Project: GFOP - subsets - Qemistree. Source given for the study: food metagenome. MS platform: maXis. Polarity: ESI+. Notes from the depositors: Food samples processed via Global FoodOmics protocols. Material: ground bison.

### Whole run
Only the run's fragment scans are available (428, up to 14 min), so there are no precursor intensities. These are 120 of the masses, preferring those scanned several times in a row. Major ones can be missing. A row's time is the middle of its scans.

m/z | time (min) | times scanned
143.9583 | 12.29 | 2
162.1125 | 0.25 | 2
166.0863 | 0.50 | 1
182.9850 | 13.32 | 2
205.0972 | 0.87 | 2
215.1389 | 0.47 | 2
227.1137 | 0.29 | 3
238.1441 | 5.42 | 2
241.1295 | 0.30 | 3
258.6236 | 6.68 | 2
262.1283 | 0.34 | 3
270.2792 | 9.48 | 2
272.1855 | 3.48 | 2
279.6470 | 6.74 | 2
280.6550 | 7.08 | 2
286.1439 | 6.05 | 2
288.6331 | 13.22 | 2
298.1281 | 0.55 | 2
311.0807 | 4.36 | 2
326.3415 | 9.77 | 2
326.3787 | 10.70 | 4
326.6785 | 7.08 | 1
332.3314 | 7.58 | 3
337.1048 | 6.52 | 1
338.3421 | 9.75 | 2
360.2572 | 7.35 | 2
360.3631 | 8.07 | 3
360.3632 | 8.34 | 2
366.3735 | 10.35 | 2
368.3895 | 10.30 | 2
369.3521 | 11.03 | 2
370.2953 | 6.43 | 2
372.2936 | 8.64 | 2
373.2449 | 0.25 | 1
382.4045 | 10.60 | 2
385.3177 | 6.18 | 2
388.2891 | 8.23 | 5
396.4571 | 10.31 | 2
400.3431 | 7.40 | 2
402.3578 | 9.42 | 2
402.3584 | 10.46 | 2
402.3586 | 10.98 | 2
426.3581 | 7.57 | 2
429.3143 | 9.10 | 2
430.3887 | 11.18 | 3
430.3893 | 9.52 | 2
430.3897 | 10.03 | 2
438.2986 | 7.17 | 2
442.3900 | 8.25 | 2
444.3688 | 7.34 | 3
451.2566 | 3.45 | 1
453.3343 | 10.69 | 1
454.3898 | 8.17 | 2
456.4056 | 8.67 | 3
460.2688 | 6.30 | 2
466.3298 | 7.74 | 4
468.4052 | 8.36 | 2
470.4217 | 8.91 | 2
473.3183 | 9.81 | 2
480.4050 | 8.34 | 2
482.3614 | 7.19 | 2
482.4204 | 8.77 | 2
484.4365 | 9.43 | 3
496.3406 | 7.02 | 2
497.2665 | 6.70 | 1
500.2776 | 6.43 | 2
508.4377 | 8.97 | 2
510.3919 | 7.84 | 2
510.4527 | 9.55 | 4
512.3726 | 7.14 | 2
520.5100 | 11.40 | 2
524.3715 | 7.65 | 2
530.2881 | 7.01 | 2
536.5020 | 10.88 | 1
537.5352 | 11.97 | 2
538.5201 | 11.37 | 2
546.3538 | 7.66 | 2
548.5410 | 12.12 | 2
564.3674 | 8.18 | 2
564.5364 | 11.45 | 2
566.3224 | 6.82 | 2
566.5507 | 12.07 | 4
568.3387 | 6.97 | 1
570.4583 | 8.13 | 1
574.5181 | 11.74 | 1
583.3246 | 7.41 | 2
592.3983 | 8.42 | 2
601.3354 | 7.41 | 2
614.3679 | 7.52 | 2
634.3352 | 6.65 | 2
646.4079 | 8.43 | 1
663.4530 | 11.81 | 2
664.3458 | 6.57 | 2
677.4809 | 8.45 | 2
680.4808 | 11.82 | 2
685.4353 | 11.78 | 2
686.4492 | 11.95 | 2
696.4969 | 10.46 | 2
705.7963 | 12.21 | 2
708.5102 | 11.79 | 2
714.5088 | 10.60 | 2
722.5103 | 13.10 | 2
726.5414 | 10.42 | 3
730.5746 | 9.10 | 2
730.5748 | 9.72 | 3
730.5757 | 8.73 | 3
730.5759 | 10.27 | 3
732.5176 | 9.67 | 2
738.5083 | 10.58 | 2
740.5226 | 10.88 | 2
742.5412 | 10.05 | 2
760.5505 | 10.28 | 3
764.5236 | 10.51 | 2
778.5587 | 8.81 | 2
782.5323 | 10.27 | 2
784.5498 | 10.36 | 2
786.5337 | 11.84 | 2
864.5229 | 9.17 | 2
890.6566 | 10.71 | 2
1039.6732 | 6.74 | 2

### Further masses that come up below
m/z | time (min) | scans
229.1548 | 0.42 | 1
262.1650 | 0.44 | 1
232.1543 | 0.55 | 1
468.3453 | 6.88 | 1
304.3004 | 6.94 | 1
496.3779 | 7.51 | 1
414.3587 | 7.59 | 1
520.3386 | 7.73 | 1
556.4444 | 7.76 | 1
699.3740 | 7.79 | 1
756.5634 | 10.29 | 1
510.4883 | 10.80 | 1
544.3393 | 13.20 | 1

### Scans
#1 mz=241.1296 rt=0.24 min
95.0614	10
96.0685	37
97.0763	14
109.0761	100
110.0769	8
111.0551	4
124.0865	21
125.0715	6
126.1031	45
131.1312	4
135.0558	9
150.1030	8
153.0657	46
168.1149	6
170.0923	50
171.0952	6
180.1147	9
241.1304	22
Neutral formula C10H16N4O3 ([M+H]+); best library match Anserine, SMILES Cn1cncc1CC(NC(=O)CCN)C(=O)O.
Peak assignments: m/z 241.1304 C10H17N4O3+ (precursor); m/z 170.0923 C7H12N3O2+; m/z 153.0657 C7H9N2O2+; m/z 150.1030 C8H12N3+; m/z 135.0558 C7H7N2O+; m/z 126.1031 C6H12N3+; m/z 125.0715 C6H9N2O+; m/z 124.0865 C6H10N3+; m/z 111.0551 C5H7N2O+; m/z 109.0761 C6H9N2+; m/z 97.0763 C5H9N2+; m/z 95.0614 C5H7N2+

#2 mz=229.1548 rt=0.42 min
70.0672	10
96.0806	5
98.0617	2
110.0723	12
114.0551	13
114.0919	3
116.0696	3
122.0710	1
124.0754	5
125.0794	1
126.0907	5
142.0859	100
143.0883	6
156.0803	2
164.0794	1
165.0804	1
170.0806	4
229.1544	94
Tentatively Tmap, CC(C(=O)N1CCCC1C(=O)[O-])[N+](C)(C)C (C11H21N2O3, [M]+). (p = 0.68).
Ranked candidates: 68% Tmap, CC(C(=O)N1CCCC1C(=O)[O-])[N+](C)(C)C as [M]+; 3% C[N+](C)(C)CCC(=O)N1CCCC1C(=O)O as [M]+ (in silico); 29% something else
Peak assignments: m/z 229.1544 C11H21N2O3+ (precursor); m/z 142.0859 C7H12NO2+; m/z 126.0907 C7H12NO+; m/z 124.0754 C7H10NO+; m/z 114.0551 C5H8NO2+; m/z 96.0806 C6H10N+

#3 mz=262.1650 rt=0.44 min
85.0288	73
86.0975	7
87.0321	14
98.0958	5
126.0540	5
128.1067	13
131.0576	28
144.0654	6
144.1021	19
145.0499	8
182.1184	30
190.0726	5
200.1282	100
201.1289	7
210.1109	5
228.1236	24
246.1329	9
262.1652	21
Level 3: CAR 5:0;O | C12H23NO5 | [M+H]+.
Peak assignments: m/z 262.1652 C12H24NO5+ (precursor); m/z 246.1329 C11H20NO5+; m/z 228.1236 C11H18NO4+; m/z 200.1282 C10H18NO3+; m/z 182.1184 C10H16NO2+; m/z 145.0499 C6H9O4+; m/z 144.1021 C7H14NO2+; m/z 144.0654 C6H10NO3+; m/z 128.1067 C7H14NO+; m/z 126.0540 C6H8NO2+; m/z 98.0958 C6H12N+; m/z 85.0288 C4H5O2+

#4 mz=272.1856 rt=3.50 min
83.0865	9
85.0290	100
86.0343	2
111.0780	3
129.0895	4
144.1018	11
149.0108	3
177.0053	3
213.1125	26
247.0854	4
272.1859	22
[M+H]+ of CAR 7:1, C14H25NO4 (rule-based lipid annotation). Double-bond position and branching are not determined.
Peak assignments: m/z 272.1859 C14H26NO4+ (precursor); m/z 213.1125 C11H17O4+; m/z 144.1018 C7H14NO2+; m/z 85.0290 C4H5O2+; m/z 83.0865 C6H11+

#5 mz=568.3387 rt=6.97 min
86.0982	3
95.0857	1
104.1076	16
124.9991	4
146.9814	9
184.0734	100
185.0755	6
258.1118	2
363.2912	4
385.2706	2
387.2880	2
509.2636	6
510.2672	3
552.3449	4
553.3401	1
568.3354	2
Probably LPC 22:6, C30H50NO7P, as [M+H]+. (p = 0.82).
Peak assignments: m/z 568.3354 C30H51NO7P+ (precursor); m/z 509.2636 C27H42O7P+; m/z 363.2912 C23H39O3+; m/z 124.9991 C2H6O4P+; m/z 104.1076 C5H14NO+

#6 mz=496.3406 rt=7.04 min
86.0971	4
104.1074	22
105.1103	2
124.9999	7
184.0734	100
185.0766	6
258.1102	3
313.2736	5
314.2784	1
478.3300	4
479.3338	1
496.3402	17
lysophosphatidylcholine; LPC 16:0; C24H50NO7P; [M+H]+.
Peak assignments: m/z 496.3402 C24H51NO7P+ (precursor); m/z 313.2736 C19H37O3+; m/z 124.9999 C2H6O4P+; m/z 104.1074 C5H14NO+; m/z 86.0971 C5H12N+

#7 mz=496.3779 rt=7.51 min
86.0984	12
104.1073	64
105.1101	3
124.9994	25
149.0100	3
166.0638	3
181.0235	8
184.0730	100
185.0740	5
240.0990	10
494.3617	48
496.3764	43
Probably LPC O-17:0, C25H54NO6P, as [M+H]+. (p = 0.76).
Peak assignments: m/z 496.3764 C25H55NO6P+ (precursor); m/z 240.0990 C8H19NO5P+; m/z 124.9994 C2H6O4P+; m/z 104.1073 C5H14NO+

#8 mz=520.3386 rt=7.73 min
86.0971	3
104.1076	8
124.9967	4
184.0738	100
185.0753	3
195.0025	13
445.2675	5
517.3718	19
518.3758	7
[M+H]+ of LPC 18:2, C26H50NO7P (rule-based lipid annotation). The chain is known only by its carbons and double bonds.
Peak assignments: m/z 104.1076 C5H14NO+

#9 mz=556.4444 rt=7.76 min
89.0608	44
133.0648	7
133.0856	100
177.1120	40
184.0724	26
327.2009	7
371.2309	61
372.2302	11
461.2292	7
Likely Octaethylene glycol monododecyl ether, CCCCCCCCCCCCOCCOCCOCCOCCOCCOCCOCCOCCO or a close isomer (C28H58O9, [M+NH4]+). (p = 0.74).
Peak assignments: m/z 327.2009 C14H31O8+; m/z 177.1120 C8H17O4+; m/z 133.0856 C6H13O3+; m/z 133.0648 C9H9O+

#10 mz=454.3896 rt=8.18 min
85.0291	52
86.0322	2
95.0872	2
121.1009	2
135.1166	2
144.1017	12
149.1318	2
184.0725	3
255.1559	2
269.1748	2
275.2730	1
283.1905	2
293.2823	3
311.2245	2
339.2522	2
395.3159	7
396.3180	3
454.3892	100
Lipid: CAR 20:1 (C27H51NO4, [M+H]+).
Peak assignments: m/z 454.3892 C27H52NO4+ (precursor); m/z 395.3159 C24H43O4+; m/z 293.2823 C20H37O+; m/z 269.1748 C15H25O4+; m/z 144.1017 C7H14NO2+; m/z 135.1166 C10H15+; m/z 85.0291 C4H5O2+

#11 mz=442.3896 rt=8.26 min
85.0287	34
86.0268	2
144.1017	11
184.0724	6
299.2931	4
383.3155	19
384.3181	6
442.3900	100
Fragments are those of a acylcarnitine. Mass fits CAR 19:0, C26H51NO4, as [M+H]+. The spectrum gives chain length, not branching or attachment site.
Peak assignments: m/z 442.3900 C26H52NO4+ (precursor); m/z 383.3155 C23H43O4+; m/z 299.2931 C19H39O2+; m/z 144.1017 C7H14NO2+; m/z 85.0287 C4H5O2+

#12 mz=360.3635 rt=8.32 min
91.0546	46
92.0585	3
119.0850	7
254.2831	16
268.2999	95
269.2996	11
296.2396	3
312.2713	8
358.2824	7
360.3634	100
[M]+ of C25H46N: Cetalkonium, CCCCCCCCCCCCCCCC[N+](C)(C)Cc1ccccc1, or an isomer much like it. (p = 0.95).
Peak assignments: m/z 360.3634 C25H46N+ (precursor); m/z 268.2999 C18H38N+; m/z 254.2831 C17H36N+; m/z 119.0850 C9H11+; m/z 91.0546 C7H7+

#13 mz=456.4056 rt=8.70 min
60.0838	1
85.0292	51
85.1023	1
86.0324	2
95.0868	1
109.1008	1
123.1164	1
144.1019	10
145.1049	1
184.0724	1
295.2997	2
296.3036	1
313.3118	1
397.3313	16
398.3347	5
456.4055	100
Level 3: CAR 20:0 | C27H53NO4 | [M+H]+. The spectrum gives chain length, not branching or attachment site.
Peak assignments: m/z 456.4055 C27H54NO4+ (precursor); m/z 397.3313 C24H45O4+; m/z 295.2997 C20H39O+; m/z 144.1019 C7H14NO2+; m/z 85.0292 C4H5O2+

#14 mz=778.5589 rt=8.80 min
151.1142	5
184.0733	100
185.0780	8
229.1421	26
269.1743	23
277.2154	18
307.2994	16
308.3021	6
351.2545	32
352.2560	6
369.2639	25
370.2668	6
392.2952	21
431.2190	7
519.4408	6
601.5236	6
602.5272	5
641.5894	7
Probably PE O-36:2;O3, C41H80NO10P, as [M+H]+. (p = 0.74).
Peak assignments: m/z 602.5272 C35H73NO4P+; m/z 519.4408 C33H59O4+; m/z 392.2952 C27H38NO+; m/z 369.2639 C21H37O5+; m/z 351.2545 C21H35O4+; m/z 307.2994 C21H39O+; m/z 277.2154 C18H29O2+; m/z 269.1743 C15H25O4+

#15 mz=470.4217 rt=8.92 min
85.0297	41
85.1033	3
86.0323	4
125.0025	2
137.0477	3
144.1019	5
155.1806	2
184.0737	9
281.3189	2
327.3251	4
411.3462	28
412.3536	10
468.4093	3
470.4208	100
Fragments are those of a acylcarnitine. Mass fits CAR 21:0, C28H55NO4, as [M+H]+.
Peak assignments: m/z 470.4208 C28H56NO4+ (precursor); m/z 411.3462 C25H47O4+; m/z 327.3251 C21H43O2+; m/z 281.3189 C20H41+; m/z 144.1019 C7H14NO2+

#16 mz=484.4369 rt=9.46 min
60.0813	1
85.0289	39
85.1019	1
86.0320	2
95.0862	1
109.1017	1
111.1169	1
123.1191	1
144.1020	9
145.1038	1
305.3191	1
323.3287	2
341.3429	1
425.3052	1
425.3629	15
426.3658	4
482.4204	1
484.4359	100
[M+H]+ of CAR 22:0, C29H57NO4 (rule-based lipid annotation). The spectrum gives chain length, not branching or attachment site.
Peak assignments: m/z 484.4359 C29H58NO4+ (precursor); m/z 425.3629 C26H49O4+; m/z 144.1020 C7H14NO2+; m/z 85.0289 C4H5O2+

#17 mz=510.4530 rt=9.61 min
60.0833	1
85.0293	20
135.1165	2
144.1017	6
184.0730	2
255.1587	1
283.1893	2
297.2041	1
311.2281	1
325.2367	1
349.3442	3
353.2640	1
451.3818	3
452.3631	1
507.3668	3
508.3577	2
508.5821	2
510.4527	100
Lipid: CAR 24:1 (C31H59NO4, [M+H]+).
Peak assignments: m/z 510.4527 C31H60NO4+ (precursor); m/z 325.2367 C19H33O4+; m/z 283.1893 C16H27O4+; m/z 255.1587 C14H23O4+; m/z 144.1017 C7H14NO2+; m/z 135.1165 C10H15+; m/z 85.0293 C4H5O2+

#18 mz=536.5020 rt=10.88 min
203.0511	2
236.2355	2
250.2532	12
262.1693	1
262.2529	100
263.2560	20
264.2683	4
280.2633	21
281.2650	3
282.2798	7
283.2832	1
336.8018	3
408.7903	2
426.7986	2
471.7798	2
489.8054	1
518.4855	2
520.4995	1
A weak lead: Cer 34:2;O2, C34H65NO3, [M+H]+. (p = 0.54).
Peak assignments: m/z 282.2798 C18H36NO+; m/z 280.2633 C18H34NO+; m/z 262.2529 C18H32N+; m/z 250.2532 C17H32N+

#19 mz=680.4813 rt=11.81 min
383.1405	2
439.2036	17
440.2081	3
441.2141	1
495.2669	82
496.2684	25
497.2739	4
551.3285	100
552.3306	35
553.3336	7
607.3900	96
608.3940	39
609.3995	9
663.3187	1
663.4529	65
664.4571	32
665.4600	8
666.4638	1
Likely Tris(2,4-di-tert-butylphenyl)phosphate, CC(C)(C)c1ccc(OP(=O)(Oc2ccc(C(C)(C)C)cc2C(C)(C)C)Oc2ccc(C(C)(C)C)cc2C(C)(C)C)c(C(C)(C)C)c1 (C42H63O4P, [M+NH4]+). (p = 0.83).
Ranked candidates for C42H63O4P [M+NH4]+: 83% Tris(2,4-di-tert-butylphenyl)phosphate, CC(C)(C)c1ccc(OP(=O)(Oc2ccc(C(C)(C)C)cc2C(C)(C)C)Oc2ccc(C(C)(C)C)cc2C(C)(C)C)c(C(C)(C)C)c1; 17% something else
Peak assignments: m/z 663.4529 C42H64O4P+; m/z 607.3900 C38H56O4P+; m/z 551.3285 C34H48O4P+; m/z 495.2669 C30H40O4P+; m/z 439.2036 C26H32O4P+

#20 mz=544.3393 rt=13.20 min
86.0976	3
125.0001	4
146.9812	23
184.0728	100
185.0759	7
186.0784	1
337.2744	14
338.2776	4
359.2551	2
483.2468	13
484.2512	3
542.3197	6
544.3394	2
Lipid LPC 20:4 (C28H50NO7P, [M+H]+); chains and positions are not fixed. (p = 0.92).
Peak assignments: m/z 544.3394 C28H51NO7P+ (precursor); m/z 337.2744 C21H37O3+; m/z 125.0001 C2H6O4P+

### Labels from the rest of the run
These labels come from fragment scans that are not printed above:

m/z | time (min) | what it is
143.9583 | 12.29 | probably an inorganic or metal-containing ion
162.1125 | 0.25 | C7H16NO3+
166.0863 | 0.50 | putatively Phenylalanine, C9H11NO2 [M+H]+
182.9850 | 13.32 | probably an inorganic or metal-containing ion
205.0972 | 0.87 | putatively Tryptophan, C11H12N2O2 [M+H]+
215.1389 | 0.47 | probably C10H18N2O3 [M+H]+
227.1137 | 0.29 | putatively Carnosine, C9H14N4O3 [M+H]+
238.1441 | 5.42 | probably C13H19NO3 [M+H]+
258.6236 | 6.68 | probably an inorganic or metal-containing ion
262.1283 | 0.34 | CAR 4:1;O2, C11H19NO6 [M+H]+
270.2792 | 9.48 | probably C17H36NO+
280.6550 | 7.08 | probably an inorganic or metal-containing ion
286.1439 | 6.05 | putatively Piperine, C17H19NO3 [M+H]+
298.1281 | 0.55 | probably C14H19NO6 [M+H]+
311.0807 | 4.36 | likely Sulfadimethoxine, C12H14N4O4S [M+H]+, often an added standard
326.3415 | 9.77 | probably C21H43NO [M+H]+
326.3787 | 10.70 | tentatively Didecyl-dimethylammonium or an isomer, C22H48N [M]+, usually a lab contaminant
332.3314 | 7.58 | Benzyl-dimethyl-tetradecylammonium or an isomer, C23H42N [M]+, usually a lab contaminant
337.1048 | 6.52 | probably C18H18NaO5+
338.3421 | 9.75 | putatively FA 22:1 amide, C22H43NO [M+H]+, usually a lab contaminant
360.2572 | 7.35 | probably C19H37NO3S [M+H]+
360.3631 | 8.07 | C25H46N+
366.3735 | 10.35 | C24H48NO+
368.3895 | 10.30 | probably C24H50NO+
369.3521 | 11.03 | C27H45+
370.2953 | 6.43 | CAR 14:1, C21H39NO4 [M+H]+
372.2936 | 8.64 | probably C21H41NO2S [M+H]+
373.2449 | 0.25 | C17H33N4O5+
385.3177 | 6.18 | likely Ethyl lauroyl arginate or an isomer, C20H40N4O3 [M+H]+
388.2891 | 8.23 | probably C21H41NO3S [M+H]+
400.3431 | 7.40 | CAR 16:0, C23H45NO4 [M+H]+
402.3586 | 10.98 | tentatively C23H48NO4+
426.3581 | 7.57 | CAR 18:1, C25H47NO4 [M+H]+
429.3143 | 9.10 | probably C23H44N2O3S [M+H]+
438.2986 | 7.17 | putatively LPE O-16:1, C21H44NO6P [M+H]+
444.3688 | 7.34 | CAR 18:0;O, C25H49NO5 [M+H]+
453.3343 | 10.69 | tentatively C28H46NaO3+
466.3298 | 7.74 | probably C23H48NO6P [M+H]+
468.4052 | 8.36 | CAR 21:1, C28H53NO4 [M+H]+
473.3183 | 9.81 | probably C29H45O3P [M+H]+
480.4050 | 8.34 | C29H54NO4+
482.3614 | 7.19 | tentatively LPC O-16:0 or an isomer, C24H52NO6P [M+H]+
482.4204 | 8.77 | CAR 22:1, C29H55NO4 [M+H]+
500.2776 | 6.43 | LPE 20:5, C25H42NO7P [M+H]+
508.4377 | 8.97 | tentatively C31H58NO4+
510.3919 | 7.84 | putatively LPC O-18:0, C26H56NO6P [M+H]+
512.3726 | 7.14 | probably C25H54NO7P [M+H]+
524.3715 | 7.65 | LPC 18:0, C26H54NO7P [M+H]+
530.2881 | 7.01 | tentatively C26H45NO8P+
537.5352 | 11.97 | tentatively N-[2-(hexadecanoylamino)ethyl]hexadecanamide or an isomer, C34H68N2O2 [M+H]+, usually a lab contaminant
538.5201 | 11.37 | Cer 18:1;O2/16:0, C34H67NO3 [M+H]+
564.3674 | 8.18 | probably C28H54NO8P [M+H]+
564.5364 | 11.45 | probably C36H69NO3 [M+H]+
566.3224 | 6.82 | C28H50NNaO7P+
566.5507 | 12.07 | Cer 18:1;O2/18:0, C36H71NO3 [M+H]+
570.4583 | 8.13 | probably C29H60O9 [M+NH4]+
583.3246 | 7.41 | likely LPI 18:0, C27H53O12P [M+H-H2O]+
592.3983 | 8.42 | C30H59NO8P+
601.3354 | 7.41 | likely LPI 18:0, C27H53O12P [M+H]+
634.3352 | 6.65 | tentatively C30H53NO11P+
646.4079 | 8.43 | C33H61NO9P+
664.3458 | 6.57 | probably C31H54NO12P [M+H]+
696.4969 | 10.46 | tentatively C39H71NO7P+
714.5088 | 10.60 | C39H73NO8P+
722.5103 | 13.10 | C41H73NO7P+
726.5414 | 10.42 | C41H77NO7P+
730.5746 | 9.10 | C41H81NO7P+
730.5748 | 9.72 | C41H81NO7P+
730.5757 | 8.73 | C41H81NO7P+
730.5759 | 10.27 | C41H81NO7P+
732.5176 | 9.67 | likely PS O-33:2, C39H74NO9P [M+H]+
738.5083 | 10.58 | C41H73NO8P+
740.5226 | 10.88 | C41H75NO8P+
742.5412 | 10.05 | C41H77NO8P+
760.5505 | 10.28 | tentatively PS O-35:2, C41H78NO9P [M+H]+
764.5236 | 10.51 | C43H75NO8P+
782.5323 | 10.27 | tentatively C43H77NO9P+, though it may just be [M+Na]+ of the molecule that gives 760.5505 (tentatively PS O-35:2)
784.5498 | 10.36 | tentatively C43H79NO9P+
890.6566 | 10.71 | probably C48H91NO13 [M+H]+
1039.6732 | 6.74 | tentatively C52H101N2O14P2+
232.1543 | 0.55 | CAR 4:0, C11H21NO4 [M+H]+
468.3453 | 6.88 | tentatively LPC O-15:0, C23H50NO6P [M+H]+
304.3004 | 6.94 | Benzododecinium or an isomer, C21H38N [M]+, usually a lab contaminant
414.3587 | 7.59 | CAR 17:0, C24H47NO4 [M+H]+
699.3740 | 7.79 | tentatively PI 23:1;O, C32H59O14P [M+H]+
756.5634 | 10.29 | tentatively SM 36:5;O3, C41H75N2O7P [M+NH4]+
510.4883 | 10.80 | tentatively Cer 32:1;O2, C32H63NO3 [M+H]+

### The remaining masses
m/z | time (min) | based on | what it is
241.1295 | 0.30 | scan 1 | putatively Anserine, C10H16N4O3 [M+H]+
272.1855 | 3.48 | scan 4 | CAR 7:1, C14H25NO4 [M+H]+
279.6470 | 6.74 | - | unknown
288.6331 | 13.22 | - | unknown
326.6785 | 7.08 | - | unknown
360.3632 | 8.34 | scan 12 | Cetalkonium or an isomer, C25H46N [M]+, usually a lab contaminant
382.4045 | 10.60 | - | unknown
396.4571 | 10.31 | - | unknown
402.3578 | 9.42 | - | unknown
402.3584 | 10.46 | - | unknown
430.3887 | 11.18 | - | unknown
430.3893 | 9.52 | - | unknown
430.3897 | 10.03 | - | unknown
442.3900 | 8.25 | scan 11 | CAR 19:0, C26H51NO4 [M+H]+
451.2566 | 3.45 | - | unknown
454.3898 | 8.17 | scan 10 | CAR 20:1, C27H51NO4 [M+H]+
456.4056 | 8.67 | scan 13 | CAR 20:0, C27H53NO4 [M+H]+
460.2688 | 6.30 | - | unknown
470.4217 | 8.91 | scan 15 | CAR 21:0, C28H55NO4 [M+H]+
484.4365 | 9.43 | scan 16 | CAR 22:0, C29H57NO4 [M+H]+
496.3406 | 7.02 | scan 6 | LPC 16:0, C24H50NO7P [M+H]+
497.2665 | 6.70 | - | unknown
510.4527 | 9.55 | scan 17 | CAR 24:1, C31H59NO4 [M+H]+
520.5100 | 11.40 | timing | probably [M+H-H2O]+ of the molecule that gives 538.5201 (Cer 18:1;O2/16:0)
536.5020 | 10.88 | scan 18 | tentatively Cer 34:2;O2, C34H65NO3 [M+H]+
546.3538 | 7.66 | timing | probably [M+Na]+ of the molecule that gives 524.3715 (LPC 18:0)
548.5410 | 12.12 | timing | probably [M+H-H2O]+ of the molecule that gives 566.5507 (Cer 18:1;O2/18:0)
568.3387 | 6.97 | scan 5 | likely LPC 22:6, C30H50NO7P [M+H]+
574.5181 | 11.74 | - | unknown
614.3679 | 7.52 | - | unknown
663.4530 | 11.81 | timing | probably [M+H]+ of the molecule that gives 680.4808 (likely Tris(2,4-di-tert-butylphenyl)phosphate), usually a lab contaminant
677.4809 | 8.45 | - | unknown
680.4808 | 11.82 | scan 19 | likely Tris(2,4-di-tert-butylphenyl)phosphate, C42H63O4P [M+NH4]+, usually a lab contaminant
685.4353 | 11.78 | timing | probably [M+Na]+ of the molecule that gives 680.4808 (likely Tris(2,4-di-tert-butylphenyl)phosphate), usually a lab contaminant
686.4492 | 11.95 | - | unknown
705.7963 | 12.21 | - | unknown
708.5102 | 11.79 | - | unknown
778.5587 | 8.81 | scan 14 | likely PE O-36:2;O3, C41H80NO10P [M+H]+
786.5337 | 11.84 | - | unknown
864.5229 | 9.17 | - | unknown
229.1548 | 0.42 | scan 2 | tentatively Tmap, C11H21N2O3 [M]+
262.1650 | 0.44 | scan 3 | CAR 5:0;O, C12H23NO5 [M+H]+
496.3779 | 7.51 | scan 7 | likely LPC O-17:0, C25H54NO6P [M+H]+
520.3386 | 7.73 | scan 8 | LPC 18:2, C26H50NO7P [M+H]+
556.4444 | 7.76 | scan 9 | likely Octaethylene glycol monododecyl ether or an isomer, C28H58O9 [M+NH4]+, usually a lab contaminant
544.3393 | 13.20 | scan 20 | LPC 20:4, C28H50NO7P [M+H]+

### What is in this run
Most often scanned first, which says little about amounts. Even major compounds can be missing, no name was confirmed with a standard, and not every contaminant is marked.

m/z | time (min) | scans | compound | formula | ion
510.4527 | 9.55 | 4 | CAR 24:1 | C31H59NO4 | [M+H]+
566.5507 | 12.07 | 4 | Cer 18:1;O2/18:0 | C36H71NO3 | [M+H]+
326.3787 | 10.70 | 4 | tentatively Didecyl-dimethylammonium or an isomer, usually a lab contaminant | C22H48N | [M]+
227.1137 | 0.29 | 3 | putatively Carnosine | C9H14N4O3 | [M+H]+
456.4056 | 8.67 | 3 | CAR 20:0 | C27H53NO4 | [M+H]+
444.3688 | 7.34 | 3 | CAR 18:0;O | C25H49NO5 | [M+H]+
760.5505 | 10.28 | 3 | tentatively PS O-35:2 | C41H78NO9P | [M+H]+
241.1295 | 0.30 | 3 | putatively Anserine | C10H16N4O3 | [M+H]+
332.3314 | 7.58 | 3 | Benzyl-dimethyl-tetradecylammonium or an isomer, usually a lab contaminant | C23H42N | [M]+
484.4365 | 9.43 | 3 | CAR 22:0 | C29H57NO4 | [M+H]+
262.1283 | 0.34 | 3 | CAR 4:1;O2 | C11H19NO6 | [M+H]+
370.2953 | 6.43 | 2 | CAR 14:1 | C21H39NO4 | [M+H]+
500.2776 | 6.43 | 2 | LPE 20:5 | C25H42NO7P | [M+H]+
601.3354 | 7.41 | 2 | likely LPI 18:0 | C27H53O12P | [M+H]+
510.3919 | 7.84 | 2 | putatively LPC O-18:0 | C26H56NO6P | [M+H]+
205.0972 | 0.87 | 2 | putatively Tryptophan | C11H12N2O2 | [M+H]+
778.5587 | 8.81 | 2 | likely PE O-36:2;O3 | C41H80NO10P | [M+H]+
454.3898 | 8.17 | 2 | CAR 20:1 | C27H51NO4 | [M+H]+
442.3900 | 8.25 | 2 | CAR 19:0 | C26H51NO4 | [M+H]+
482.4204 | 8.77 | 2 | CAR 22:1 | C29H55NO4 | [M+H]+
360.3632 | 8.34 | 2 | Cetalkonium or an isomer, usually a lab contaminant | C25H46N | [M]+
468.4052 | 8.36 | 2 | CAR 21:1 | C28H53NO4 | [M+H]+
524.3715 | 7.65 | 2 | LPC 18:0 | C26H54NO7P | [M+H]+
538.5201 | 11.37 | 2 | Cer 18:1;O2/16:0 | C34H67NO3 | [M+H]+
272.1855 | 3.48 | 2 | CAR 7:1 | C14H25NO4 | [M+H]+
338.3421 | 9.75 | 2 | putatively FA 22:1 amide, usually a lab contaminant | C22H43NO | [M+H]+
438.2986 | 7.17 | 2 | putatively LPE O-16:1 | C21H44NO6P | [M+H]+
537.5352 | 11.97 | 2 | tentatively N-[2-(hexadecanoylamino)ethyl]hexadecanamide or an isomer, usually a lab contaminant | C34H68N2O2 | [M+H]+
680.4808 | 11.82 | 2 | likely Tris(2,4-di-tert-butylphenyl)phosphate, usually a lab contaminant | C42H63O4P | [M+NH4]+
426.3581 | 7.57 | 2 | CAR 18:1 | C25H47NO4 | [M+H]+
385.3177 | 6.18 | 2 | likely Ethyl lauroyl arginate or an isomer | C20H40N4O3 | [M+H]+
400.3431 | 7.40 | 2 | CAR 16:0 | C23H45NO4 | [M+H]+
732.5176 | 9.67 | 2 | likely PS O-33:2 | C39H74NO9P | [M+H]+
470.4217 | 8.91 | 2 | CAR 21:0 | C28H55NO4 | [M+H]+
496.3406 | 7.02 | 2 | LPC 16:0 | C24H50NO7P | [M+H]+
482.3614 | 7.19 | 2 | tentatively LPC O-16:0 or an isomer | C24H52NO6P | [M+H]+
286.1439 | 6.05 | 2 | putatively Piperine | C17H19NO3 | [M+H]+
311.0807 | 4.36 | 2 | likely Sulfadimethoxine, often an added standard | C12H14N4O4S | [M+H]+
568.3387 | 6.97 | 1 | likely LPC 22:6 | C30H50NO7P | [M+H]+
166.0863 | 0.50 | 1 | putatively Phenylalanine | C9H11NO2 | [M+H]+
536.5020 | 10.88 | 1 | tentatively Cer 34:2;O2 | C34H65NO3 | [M+H]+
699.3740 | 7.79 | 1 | tentatively PI 23:1;O | C32H59O14P | [M+H]+
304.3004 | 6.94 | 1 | Benzododecinium or an isomer, usually a lab contaminant | C21H38N | [M]+
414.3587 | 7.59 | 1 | CAR 17:0 | C24H47NO4 | [M+H]+
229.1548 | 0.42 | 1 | tentatively Tmap | C11H21N2O3 | [M]+
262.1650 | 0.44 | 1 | CAR 5:0;O | C12H23NO5 | [M+H]+
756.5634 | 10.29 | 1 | tentatively SM 36:5;O3 | C41H75N2O7P | [M+NH4]+
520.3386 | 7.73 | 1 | LPC 18:2 | C26H50NO7P | [M+H]+
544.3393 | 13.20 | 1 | LPC 20:4 | C28H50NO7P | [M+H]+
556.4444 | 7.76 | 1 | likely Octaethylene glycol monododecyl ether or an isomer, usually a lab contaminant | C28H58O9 | [M+NH4]+
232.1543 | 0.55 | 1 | CAR 4:0 | C11H21NO4 | [M+H]+
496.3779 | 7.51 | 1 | likely LPC O-17:0 | C25H54NO6P | [M+H]+
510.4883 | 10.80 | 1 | tentatively Cer 32:1;O2 | C32H63NO3 | [M+H]+
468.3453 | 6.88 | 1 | tentatively LPC O-15:0 | C23H50NO6P | [M+H]+